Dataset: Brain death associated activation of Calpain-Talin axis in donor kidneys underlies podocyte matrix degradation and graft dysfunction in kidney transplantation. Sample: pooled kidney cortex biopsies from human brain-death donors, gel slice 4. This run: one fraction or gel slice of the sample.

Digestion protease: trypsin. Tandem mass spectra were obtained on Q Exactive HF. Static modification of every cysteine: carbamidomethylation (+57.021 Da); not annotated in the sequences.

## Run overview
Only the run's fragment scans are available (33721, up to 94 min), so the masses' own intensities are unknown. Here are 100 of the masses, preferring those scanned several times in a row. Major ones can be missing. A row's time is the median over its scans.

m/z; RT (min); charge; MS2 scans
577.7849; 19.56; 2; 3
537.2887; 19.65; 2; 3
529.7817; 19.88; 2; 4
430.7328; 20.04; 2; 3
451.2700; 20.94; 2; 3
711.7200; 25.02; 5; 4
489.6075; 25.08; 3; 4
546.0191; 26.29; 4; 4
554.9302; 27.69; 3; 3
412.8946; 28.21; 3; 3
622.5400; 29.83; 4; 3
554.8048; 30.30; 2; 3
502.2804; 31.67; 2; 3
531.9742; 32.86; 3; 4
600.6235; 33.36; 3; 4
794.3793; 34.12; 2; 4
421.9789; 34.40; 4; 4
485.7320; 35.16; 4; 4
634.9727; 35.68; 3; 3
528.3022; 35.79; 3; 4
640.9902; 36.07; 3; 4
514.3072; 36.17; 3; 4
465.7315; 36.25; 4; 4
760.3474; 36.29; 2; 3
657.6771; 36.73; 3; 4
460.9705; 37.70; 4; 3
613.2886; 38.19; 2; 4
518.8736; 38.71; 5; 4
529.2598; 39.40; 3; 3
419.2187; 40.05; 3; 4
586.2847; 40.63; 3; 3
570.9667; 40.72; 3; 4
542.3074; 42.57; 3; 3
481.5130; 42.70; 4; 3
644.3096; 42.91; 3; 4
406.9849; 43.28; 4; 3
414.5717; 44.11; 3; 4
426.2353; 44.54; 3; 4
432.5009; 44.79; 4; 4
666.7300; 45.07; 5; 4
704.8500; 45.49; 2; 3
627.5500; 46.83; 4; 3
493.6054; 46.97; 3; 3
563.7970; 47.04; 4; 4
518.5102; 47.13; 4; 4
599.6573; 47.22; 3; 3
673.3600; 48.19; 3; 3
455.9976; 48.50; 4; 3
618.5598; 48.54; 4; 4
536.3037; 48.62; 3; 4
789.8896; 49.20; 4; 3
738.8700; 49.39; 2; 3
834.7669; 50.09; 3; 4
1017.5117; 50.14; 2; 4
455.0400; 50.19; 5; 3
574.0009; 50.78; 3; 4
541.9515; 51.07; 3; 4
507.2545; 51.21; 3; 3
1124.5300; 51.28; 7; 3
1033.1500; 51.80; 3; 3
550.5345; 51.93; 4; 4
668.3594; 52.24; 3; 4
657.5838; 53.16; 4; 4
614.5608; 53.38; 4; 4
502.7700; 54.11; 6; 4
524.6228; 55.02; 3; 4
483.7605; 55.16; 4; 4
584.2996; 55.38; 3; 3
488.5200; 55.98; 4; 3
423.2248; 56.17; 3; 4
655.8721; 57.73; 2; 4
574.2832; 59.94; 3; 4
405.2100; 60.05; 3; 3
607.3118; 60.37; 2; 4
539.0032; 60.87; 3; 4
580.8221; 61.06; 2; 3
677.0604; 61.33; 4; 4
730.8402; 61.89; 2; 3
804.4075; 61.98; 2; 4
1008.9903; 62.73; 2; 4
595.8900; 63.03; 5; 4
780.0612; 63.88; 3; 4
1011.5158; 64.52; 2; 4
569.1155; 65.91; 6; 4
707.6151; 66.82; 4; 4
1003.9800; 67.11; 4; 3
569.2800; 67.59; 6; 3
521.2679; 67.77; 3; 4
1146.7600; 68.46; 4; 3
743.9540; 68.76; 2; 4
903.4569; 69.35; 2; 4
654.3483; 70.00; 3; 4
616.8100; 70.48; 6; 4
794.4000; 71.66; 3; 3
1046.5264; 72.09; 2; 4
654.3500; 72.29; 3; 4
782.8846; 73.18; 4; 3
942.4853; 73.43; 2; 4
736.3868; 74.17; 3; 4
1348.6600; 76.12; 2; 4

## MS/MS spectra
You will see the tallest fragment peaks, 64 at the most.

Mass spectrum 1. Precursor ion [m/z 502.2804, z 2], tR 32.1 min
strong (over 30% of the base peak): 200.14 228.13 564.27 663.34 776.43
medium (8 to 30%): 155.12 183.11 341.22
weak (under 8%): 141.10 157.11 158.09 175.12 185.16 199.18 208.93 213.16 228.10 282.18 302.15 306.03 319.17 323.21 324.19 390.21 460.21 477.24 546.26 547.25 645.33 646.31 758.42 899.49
Fragment annotation: y1 at 175.12, y3 at 319.17, y4 at 390.21, y5 at 477.24, y6 at 564.27, y7 at 663.34, y8 at 776.43, b2 at 228.13, b3 at 341.22, y1-18 at 157.11, y1-17 at 158.09, y3-17 at 302.15, y5-17 at 460.21, y6-18 at 546.26, y6-17 at 547.25, y7-18 at 645.33, y7-17 at 646.31, y8-18 at 758.42, b3-18 at 323.21, b3-17 at 324.19, a2 at 200.14, LV-28 internal at 185.16, LV internal at 213.16
Interpretation: NILVSSAGSR (near certain)
Protein: Collagen alpha-3(VI) chain (COL6A3, P12111)

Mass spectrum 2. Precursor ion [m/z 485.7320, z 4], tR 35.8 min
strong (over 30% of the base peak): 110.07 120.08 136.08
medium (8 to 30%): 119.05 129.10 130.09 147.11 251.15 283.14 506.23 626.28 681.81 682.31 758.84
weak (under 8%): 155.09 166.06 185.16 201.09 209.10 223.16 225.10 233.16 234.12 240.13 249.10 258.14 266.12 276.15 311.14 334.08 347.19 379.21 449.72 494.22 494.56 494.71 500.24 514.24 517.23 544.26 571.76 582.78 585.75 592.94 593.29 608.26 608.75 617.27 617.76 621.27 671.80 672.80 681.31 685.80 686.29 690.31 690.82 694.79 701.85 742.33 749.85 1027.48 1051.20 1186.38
Fragment annotation: y1 at 147.11, y2 at 276.15, y3 at 347.19, y7^2 at 449.72, y8 at 1027.48, y8^2 at 514.24, y9^2 at 582.78, y10^2 at 626.28, y11^2 at 690.31, y12^2 at 758.84, y12^3 at 506.23, y14^3 at 592.94, b2 at 311.14, y1-18 at 129.10, y1-17 at 130.09, y2-18 at 258.14, y11-18^2 at 681.31, y11-17^2 at 681.81, y12-18^2 at 749.85, a2 at 283.14, AE internal at 201.09, HA internal at 209.10, LH-28 internal at 223.16, SH internal at 225.10, LH internal at 251.15, HQ internal at 266.12, LHQ internal at 379.21, imm H at 110.07, imm F at 120.08, imm Y at 136.08, y11-17^2 isotope at 682.31, y11^2 isotope at 690.82
Interpretation: YFLHQSHEEREHAEK (near certain)
Protein: Ferritin heavy chain (FTH1, P02794)

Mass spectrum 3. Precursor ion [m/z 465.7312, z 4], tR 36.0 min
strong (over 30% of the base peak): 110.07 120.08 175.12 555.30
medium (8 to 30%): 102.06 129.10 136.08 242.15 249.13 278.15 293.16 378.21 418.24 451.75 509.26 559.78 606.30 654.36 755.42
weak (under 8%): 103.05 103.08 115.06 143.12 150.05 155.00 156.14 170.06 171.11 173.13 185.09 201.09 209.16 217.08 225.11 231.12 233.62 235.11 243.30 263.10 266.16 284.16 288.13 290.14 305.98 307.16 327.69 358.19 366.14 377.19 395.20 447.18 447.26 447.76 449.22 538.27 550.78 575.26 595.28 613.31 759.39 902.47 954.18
Fragment annotation: y1 at 175.12, y2 at 290.14, y3 at 418.24, y4 at 555.30, y4^2 at 278.15, y5 at 654.36, y5^2 at 327.69, y6 at 755.42, y6^2 at 378.21, y7 at 902.47, y7^2 at 451.75, y8^2 at 509.26, y9^2 at 559.78, b2 at 266.16, b3 at 395.20, b4^2 at 233.62, b5 at 613.31, b5^2 at 307.16, y4-17 at 538.27, y9-18^2 at 550.78, b3-18 at 377.19, b4-17^2 at 225.11, EA internal at 201.09, TD internal at 217.08, DF-28 internal at 235.11, DF internal at 263.10, imm E at 102.06, imm H at 110.07, imm F at 120.08
Interpretation: KHEAFETDFTVHKDR (near certain)
Protein: Spectrin alpha chain, non-erythrocytic 1 (SPTAN1, Q13813)

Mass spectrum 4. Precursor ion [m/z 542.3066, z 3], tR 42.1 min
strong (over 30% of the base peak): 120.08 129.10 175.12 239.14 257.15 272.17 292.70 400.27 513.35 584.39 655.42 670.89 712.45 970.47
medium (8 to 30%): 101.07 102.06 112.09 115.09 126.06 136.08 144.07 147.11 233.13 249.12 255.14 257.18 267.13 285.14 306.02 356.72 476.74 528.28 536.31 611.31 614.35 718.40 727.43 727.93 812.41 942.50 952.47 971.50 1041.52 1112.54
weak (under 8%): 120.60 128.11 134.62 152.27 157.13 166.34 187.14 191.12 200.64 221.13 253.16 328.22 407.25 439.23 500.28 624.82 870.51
Fragment annotation: y1 at 147.11, y3 at 400.27, y3^2 at 200.64, y4 at 513.35, y4^2 at 257.18, y5 at 584.39, y5^2 at 292.70, y6 at 712.45, y6^2 at 356.72, b9 at 1041.52, y1-18 at 129.10, imm Q at 101.07, imm E at 102.06, imm R-17 at 112.09
Interpretation: LDLSENQIQAIPRK (very likely)
Protein: Slit homolog 2 protein (SLIT2, O94813)

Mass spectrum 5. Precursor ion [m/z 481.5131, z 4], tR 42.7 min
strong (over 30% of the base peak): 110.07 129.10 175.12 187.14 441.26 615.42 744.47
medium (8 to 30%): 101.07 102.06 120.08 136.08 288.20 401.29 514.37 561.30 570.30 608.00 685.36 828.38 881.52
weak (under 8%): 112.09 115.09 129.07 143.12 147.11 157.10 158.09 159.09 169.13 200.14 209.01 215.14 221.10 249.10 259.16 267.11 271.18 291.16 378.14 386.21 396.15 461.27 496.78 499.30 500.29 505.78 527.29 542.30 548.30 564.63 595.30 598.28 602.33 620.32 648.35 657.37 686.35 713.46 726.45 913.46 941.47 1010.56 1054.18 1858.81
Fragment annotation: y1 at 175.12, y2 at 288.20, y3 at 401.29, y4 at 514.37, y5 at 615.42, y6 at 744.47, y7 at 881.52, y7^2 at 441.26, y8 at 1010.56, y8^2 at 505.78, y9^2 at 570.30, y11^2 at 648.35, y15^3 at 608.00, b2 at 215.14, b4 at 500.29, b6 at 685.36, b8 at 913.46, y1-17 at 158.09, y2-17 at 271.18, y6-18 at 726.45, y8-18^2 at 496.78, y9-18^2 at 561.30, a2 at 187.14, a6 at 657.37, GV-28 internal at 129.10, GV internal at 157.10, EH-18 internal at 249.10, EH internal at 267.11, EEH-18 internal at 378.14, EEH internal at 396.15, imm Q at 101.07, imm E at 102.06, imm H at 110.07, imm R-17 at 112.09
Interpretation: TLREQGVEEHETLLLR (near certain)
Protein: Talin-1 (TLN1, Q9Y490)

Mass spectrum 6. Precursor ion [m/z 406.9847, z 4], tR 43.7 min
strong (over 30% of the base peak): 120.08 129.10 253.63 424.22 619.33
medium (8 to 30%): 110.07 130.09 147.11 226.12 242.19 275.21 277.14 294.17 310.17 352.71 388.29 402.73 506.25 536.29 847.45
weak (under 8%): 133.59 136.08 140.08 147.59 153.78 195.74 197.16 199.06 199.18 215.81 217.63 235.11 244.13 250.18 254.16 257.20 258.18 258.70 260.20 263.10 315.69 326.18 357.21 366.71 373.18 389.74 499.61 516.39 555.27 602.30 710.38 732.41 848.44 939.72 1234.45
Fragment annotation: y1 at 147.11, y2 at 275.21, y3 at 388.29, y4 at 516.39, y4^2 at 258.70, y6^2 at 389.74, b2 at 294.17, b2^2 at 147.59, b4 at 506.25, b4^2 at 253.63, b5 at 619.33, b5^2 at 310.17, b6 at 732.41, b6^2 at 366.71, b7 at 847.45, b7^2 at 424.22, b9^2 at 555.27, y1-18 at 129.10, y1-17 at 130.09, y2-18 at 257.20, y2-17 at 258.18, y4-17^2 at 250.18, b2-17 at 277.14, b5-17 at 602.30, p-17^4 at 402.73, DF-28 internal at 235.11, KL internal at 242.19, DK internal at 244.13, RP internal at 254.16, DF internal at 263.10, DKL internal at 357.21, imm H at 110.07, imm F at 120.08
Interpretation: HRPDLIDFDKLKK (near certain)
Protein: Spectrin beta chain, non-erythrocytic 1 (SPTBN1, Q01082)

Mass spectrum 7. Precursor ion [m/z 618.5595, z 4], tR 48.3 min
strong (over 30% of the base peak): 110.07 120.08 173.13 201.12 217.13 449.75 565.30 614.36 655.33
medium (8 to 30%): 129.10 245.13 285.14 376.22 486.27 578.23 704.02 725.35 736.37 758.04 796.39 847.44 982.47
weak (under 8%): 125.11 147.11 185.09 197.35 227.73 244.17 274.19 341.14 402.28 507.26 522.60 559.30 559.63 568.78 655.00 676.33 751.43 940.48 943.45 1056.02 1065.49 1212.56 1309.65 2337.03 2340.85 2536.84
Fragment annotation: y1 at 147.11, y3 at 402.28, y5 at 614.36, y6 at 751.43, y6^2 at 376.22, y7^2 at 449.75, y8^2 at 507.26, y11 at 1309.65, y11^2 at 655.33, y14^2 at 847.44, y14^3 at 565.30, y16^2 at 940.48, y17^3 at 676.33, y18^3 at 725.35, b2 at 201.12, y1-18 at 129.10, a2 at 173.13, SP internal at 185.09, PF-28 internal at 217.13, PF internal at 245.13, FH internal at 285.14, PQD internal at 341.14, PFM(ox)AD internal at 578.23, imm H at 110.07, imm F at 120.08
Interpretation: LSPFM(ox)ADIRDAPQDFHPDRVK (near certain)
Protein: Filamin-A (FLNA, P21333)

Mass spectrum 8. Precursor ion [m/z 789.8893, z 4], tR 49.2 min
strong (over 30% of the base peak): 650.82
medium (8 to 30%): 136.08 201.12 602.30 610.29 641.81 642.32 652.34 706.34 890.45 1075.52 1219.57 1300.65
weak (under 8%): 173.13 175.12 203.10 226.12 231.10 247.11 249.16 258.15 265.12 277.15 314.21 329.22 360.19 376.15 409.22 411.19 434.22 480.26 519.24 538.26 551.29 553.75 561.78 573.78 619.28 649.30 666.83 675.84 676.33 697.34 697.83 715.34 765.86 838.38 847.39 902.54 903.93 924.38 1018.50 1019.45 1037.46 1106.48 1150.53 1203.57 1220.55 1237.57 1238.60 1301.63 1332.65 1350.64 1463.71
Fragment annotation: y1 at 175.12, y3 at 409.22, y4 at 480.26, y5 at 551.29, y6 at 652.34, y8 at 890.45, y9 at 1018.50, y10 at 1075.52, y10^2 at 538.26, y11^2 at 573.78, y12 at 1203.57, y12^2 at 602.30, y13 at 1300.65, y13^2 at 650.82, y13^3 at 434.22, y14^2 at 715.34, y15^2 at 765.86, y16^2 at 847.39, y17^2 at 903.93, b2 at 201.12, b3 at 258.15, b10 at 1037.46, b10^2 at 519.24, b11 at 1150.53, b12 at 1237.57, b12^2 at 619.28, b13 at 1350.64, b13^2 at 675.84, y13-18^2 at 641.81, y13-17^2 at 642.32, y14-18^2 at 706.34, y16-18^2 at 838.38, b10-18 at 1019.45, b12-18 at 1219.57, b12-17 at 1220.55, b12-18^2 at 610.29, b13-18 at 1332.65, b13-18^2 at 666.83, a2 at 173.13, TE-28 internal at 203.10, PGA internal at 226.12, TE internal at 231.10, YT-18 internal at 247.11, LY-28 internal at 249.16, YT internal at 265.12, LY internal at 277.15, ISL internal at 314.21, THTA internal at 411.19, imm Y at 136.08
Interpretation: LSGVQDGHQDISLLYTEPGAGQTHTAASFR (near certain)
Protein: Collagen alpha-1(XVIII) chain (COL18A1, P39060)

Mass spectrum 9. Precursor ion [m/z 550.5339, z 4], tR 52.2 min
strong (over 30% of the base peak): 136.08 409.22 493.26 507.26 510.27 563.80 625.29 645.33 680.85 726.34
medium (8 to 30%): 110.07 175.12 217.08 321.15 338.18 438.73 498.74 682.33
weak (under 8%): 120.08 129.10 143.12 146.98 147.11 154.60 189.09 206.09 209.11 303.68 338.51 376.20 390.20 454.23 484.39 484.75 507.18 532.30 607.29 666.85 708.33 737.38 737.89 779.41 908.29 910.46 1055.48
Fragment annotation: y1 at 175.12, y2 at 338.18, y3 at 409.22, y4 at 510.27, y5 at 625.29, y6 at 726.34, y8 at 910.46, b6 at 779.41, b6^2 at 390.20, b7^2 at 438.73, b8^2 at 507.26, b8^3 at 338.51, b9^2 at 563.80, b9^3 at 376.20, b10^2 at 645.33, b11^2 at 680.85, b11^3 at 454.23, b12^2 at 737.38, y2-17 at 321.15, y6-18 at 708.33, b8-17^2 at 498.74, TD-28 internal at 189.09, TD internal at 217.08, imm H at 110.07, imm Y at 136.08, b12^2 isotope at 737.89
Interpretation: KRHEMPPHIYAITDTAYR (near certain)
Protein: Myosin-9 (MYH9, P35579)

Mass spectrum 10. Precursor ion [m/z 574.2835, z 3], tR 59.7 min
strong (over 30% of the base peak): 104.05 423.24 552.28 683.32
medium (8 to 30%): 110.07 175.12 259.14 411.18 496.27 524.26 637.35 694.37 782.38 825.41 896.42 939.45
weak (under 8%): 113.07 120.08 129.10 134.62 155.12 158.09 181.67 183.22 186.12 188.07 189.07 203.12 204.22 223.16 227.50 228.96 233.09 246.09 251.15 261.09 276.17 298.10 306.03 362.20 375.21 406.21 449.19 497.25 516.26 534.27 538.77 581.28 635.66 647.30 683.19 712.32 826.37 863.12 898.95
Fragment annotation: y1 at 175.12, y2 at 276.17, y3 at 423.24, y4 at 552.28, y5 at 683.32, y6 at 782.38, y7 at 896.42, b3 at 411.18, b4 at 524.26, b5 at 637.35, b6 at 694.37, b7 at 825.41, b8 at 939.45, y1-17 at 158.09, y2-17 at 259.14, y3-17 at 406.21, y4-18 at 534.27, a4 at 496.27, GM internal at 189.07, HL-28 internal at 223.16, ME-28 internal at 233.09, MN internal at 246.09, HL internal at 251.15, ME internal at 261.09, CH internal at 298.10, imm M at 104.05, imm H at 110.07, imm F at 120.08
Interpretation: LCHLLGMNVMEFTR (near certain)
Protein: Myosin-10 (MYH10, P35580)

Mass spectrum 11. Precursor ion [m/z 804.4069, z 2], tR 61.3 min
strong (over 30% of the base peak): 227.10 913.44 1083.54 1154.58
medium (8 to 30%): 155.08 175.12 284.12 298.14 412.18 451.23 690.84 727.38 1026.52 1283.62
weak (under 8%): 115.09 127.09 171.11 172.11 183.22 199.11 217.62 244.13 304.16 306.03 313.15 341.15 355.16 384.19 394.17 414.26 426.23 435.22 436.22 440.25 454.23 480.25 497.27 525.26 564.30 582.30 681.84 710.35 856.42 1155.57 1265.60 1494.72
Fragment annotation: y1 at 175.12, y2 at 304.16, y3 at 451.23, y4 at 564.30, y5 at 727.38, y6 at 856.42, y7 at 913.44, y8 at 1026.52, y9 at 1083.54, y10 at 1154.58, y11 at 1283.62, y12^2 at 690.84, y14 at 1494.72, b2 at 171.11, b5 at 454.23, b6 at 525.26, b7 at 582.30, y5-17 at 710.35, y11-18 at 1265.60, y12-18^2 at 681.84, b5-18 at 436.22, a5 at 426.23, a6 at 497.27, GP-28 internal at 127.09, GP internal at 155.08, PE-28 internal at 199.11, PE internal at 227.10, GPE internal at 284.12, PEA internal at 298.14, GGPE internal at 341.15, GPEA internal at 355.16
Interpretation: LGGPEAGLGEYLFER (near certain)
Protein: Ferritin light chain (FTL, P02792)

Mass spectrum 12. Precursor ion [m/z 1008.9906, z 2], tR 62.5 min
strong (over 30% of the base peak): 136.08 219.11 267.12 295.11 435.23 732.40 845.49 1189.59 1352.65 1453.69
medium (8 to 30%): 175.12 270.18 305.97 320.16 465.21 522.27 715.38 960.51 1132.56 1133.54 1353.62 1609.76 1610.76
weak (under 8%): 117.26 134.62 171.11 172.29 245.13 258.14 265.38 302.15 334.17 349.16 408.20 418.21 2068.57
Fragment annotation: y1 at 175.12, y3 at 435.23, y4 at 522.27, y6 at 732.40, y7 at 845.49, y8 at 960.51, y10 at 1132.56, y11 at 1189.59, y12 at 1352.65, y13 at 1453.69, y15 at 1609.76, b2 at 295.11, b3 at 408.20, b4 at 465.21, y3-17 at 418.21, y6-17 at 715.38, a2 at 267.12, IG internal at 171.11, MI internal at 245.13, GVT internal at 258.14, IGV internal at 270.18, MIG internal at 302.15, imm Y at 136.08, y15 isotope at 1610.76
Interpretation: YMIGVTYGGDDIPLSPYR (near certain)
Protein: Filamin-B (FLNB, O75369)

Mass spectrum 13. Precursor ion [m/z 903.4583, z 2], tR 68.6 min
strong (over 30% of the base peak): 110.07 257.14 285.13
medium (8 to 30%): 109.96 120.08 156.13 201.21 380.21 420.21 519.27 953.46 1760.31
Fragment annotation: y4 at 420.21, y5 at 519.27, y9 at 953.46, b2 at 285.13, b3-18 at 380.21, a2 at 257.14, imm H at 110.07, imm F at 120.08
Interpretation: HFLENLVTAFDVGSEK (very likely)
Protein: Collagen alpha-1(XIV) chain (COL14A1, Q05707)

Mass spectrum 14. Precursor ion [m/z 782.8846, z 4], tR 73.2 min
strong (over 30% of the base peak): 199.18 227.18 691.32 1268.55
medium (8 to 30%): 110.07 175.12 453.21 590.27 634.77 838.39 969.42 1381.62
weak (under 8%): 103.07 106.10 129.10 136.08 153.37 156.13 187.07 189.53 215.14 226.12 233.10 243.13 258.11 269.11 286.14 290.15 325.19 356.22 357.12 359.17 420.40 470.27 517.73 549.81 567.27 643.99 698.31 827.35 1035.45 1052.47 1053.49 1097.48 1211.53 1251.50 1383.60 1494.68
Fragment annotation: y1 at 175.12, y2 at 290.15, y3 at 453.21, y4 at 590.27, y5 at 691.32, y6 at 838.39, y7 at 969.42, y8 at 1097.48, y9 at 1211.53, y10 at 1268.55, y10^2 at 634.77, y11 at 1381.62, b2 at 227.18, b3 at 356.22, b10-17^2 at 567.27, a2 at 199.18, AD internal at 187.07, LE-28 internal at 215.14, PQ internal at 226.12, LE internal at 243.13, ADA internal at 258.11, MH internal at 269.11, VAD internal at 286.14, PQV internal at 325.19, MNL internal at 359.17, imm H at 110.07, imm Y at 136.08
Interpretation: LLEMNLMHAPQVADAILGNQMFTHYDR (near certain)
Protein: Clathrin heavy chain 1 (CLTC, Q00610)

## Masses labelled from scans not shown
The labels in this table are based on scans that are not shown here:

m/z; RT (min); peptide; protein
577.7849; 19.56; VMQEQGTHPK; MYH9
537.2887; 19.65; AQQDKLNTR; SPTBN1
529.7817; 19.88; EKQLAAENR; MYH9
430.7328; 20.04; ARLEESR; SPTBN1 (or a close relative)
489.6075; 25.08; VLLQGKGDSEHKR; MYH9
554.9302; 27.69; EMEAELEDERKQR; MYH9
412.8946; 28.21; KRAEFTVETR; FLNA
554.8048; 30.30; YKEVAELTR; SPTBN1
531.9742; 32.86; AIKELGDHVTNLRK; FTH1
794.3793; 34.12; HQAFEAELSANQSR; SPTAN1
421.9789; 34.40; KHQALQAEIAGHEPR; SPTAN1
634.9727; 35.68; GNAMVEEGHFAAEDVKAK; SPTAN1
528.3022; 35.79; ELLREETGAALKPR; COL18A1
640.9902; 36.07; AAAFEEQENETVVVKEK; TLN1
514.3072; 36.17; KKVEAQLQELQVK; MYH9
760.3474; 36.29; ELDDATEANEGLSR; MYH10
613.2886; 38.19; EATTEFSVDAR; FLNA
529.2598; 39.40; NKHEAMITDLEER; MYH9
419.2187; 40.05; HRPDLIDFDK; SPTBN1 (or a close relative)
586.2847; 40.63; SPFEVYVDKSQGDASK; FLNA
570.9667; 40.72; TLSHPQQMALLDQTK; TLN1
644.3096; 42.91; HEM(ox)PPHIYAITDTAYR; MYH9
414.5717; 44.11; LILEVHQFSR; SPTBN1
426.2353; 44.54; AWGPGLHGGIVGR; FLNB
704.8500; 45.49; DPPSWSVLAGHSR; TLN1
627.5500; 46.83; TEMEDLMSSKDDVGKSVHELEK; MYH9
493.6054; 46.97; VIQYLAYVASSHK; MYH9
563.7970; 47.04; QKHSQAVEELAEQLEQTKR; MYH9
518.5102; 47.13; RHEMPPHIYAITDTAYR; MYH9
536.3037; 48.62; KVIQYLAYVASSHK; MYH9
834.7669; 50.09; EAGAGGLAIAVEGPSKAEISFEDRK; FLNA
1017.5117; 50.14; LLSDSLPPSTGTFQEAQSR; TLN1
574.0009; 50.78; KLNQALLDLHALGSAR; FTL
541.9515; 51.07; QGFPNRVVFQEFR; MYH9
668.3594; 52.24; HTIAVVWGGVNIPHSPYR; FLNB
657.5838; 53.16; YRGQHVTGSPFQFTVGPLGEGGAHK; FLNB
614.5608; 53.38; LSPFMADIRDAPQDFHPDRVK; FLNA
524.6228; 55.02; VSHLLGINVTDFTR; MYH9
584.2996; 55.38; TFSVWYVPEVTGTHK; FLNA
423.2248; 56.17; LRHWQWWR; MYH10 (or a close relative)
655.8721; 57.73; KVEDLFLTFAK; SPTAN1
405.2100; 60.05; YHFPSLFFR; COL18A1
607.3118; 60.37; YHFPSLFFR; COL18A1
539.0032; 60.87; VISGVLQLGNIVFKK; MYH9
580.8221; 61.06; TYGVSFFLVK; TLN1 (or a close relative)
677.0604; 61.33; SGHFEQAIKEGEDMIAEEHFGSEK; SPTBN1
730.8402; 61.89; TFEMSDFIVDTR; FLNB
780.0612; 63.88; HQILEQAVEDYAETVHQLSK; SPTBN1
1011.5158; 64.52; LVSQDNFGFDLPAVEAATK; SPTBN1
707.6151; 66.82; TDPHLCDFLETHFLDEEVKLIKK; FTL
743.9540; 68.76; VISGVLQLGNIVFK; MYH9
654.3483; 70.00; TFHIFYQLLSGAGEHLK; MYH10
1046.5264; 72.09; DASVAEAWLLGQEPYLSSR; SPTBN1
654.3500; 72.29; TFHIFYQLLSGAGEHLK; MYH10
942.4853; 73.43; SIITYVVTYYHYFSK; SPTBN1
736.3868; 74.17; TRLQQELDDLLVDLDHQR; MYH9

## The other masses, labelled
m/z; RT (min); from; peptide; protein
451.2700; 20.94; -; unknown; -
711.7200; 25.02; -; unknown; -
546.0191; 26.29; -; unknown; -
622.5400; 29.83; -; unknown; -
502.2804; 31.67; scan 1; NILVSSAGSR; COL6A3
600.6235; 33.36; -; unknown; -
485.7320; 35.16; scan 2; YFLHQSHEEREHAEK; FTH1
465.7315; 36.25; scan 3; KHEAFETDFTVHKDR; SPTAN1
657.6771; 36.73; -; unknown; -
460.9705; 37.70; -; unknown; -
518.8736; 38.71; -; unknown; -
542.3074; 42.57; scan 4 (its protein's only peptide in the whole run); LDLSENQIQAIPRK; SLIT2 (rests on one peptide)
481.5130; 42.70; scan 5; TLREQGVEEHETLLLR; TLN1
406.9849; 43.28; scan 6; HRPDLIDFDKLKK; SPTBN1
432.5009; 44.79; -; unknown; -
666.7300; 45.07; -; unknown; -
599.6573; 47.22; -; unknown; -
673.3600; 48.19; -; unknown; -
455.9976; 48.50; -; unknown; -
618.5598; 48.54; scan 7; LSPFM(ox)ADIRDAPQDFHPDRVK; FLNA
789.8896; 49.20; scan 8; LSGVQDGHQDISLLYTEPGAGQTHTAASFR; COL18A1
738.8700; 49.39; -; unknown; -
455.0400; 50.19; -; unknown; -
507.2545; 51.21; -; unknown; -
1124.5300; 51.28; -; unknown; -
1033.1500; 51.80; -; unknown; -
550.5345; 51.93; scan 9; KRHEMPPHIYAITDTAYR; MYH9
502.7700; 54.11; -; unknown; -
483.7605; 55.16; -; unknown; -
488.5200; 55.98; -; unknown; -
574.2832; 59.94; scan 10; LCHLLGMNVMEFTR; MYH10
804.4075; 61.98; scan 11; LGGPEAGLGEYLFER; FTL
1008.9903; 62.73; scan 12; YMIGVTYGGDDIPLSPYR; FLNB
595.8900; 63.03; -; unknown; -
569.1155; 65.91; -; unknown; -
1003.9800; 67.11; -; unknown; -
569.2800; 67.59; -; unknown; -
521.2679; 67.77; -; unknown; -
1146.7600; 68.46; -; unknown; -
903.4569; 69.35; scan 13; HFLENLVTAFDVGSEK; COL14A1
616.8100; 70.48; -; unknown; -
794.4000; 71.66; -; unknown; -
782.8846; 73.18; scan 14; LLEMNLMHAPQVADAILGNQMFTHYDR; CLTC
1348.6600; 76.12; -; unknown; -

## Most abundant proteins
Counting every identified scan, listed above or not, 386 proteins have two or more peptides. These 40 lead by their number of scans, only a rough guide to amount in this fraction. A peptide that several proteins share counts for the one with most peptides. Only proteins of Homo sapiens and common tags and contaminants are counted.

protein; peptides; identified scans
Myosin-9 (MYH9, P35579); 226; 558
Spectrin beta chain, non-erythrocytic 1 (SPTBN1, Q01082); 226; 446
Spectrin alpha chain, non-erythrocytic 1 (SPTAN1, Q13813); 240; 415
Filamin-A (FLNA, P21333); 164; 346
Filamin-B (FLNB, O75369); 167; 308
Talin-1 (TLN1, Q9Y490); 174; 296
Myosin-10 (MYH10, P35580); 132; 194
Collagen alpha-3(VI) chain (COL6A3, P12111); 119; 167
Myosin-11 (MYH11, P35749); 110; 151
Cytoplasmic dynein 1 heavy chain 1 (DYNC1H1, Q14204); 104; 112
Clathrin heavy chain 1 (CLTC, Q00610); 74; 111
Nuclear mitotic apparatus protein 1 (NUMA1, Q14980); 92; 109
Basement membrane-specific heparan sulfate proteoglycan core protein (HSPG2, P98160); 70; 80
Fatty acid synthase (FASN, P49327); 64; 73
Collagen alpha-1(XVIII) chain (COL18A1, P39060); 30; 70
Spectrin beta chain, non-erythrocytic 2 (SPTBN2, O15020); 63; 69
Nestin (NES, P48681); 59; 69
DNA-dependent protein kinase catalytic subunit (PRKDC, P78527); 66; 68
Ferritin light chain (FTL, P02792); 17; 66
Fibronectin (FN1, P02751); 57; 65
Stalled ribosome sensor GCN1 (GCN1, Q92616); 63; 64
Plectin (PLEC, Q15149); 61; 62
Desmoplakin (DSP, P15924); 60; 61
NAD(P) transhydrogenase, mitochondrial (NNT, Q13423); 44; 59
Pre-mRNA-processing-splicing factor 8 (PRPF8, Q6P2Q9); 50; 52
Ferritin heavy chain (FTH1, P02794); 13; 52
Myoferlin (MYOF, Q9NZM1); 50; 51
Talin-2 (TLN2, Q9Y4G6); 48; 51
U5 small nuclear ribonucleoprotein 200 kDa helicase (SNRNP200, O75643); 49; 50
Low-density lipoprotein receptor-related protein 2 (LRP2, P98164); 42; 48
Sodium/potassium-transporting ATPase subunit alpha-1 (ATP1A1, P05023); 37; 45
Neuroblast differentiation-associated protein AHNAK (AHNAK, Q09666); 43; 44
Ubiquitin carboxyl-terminal hydrolase 9X (USP9X, Q93008); 40; 43
Collagen alpha-1(XIV) chain (COL14A1, Q05707); 37; 41
Myosin-14 (MYH14, Q7Z406); 36; 38
Tenascin (TNC, P24821); 33; 37
ADP/ATP translocase 2 (SLC25A5, P05141); 26; 37
Laminin subunit beta-1 (LAMB1, P07942); 29; 36
Dipeptidyl peptidase 4 (DPP4, P27487); 27; 35
Unconventional myosin-VIIb (MYO7B, Q6PIF6); 33; 34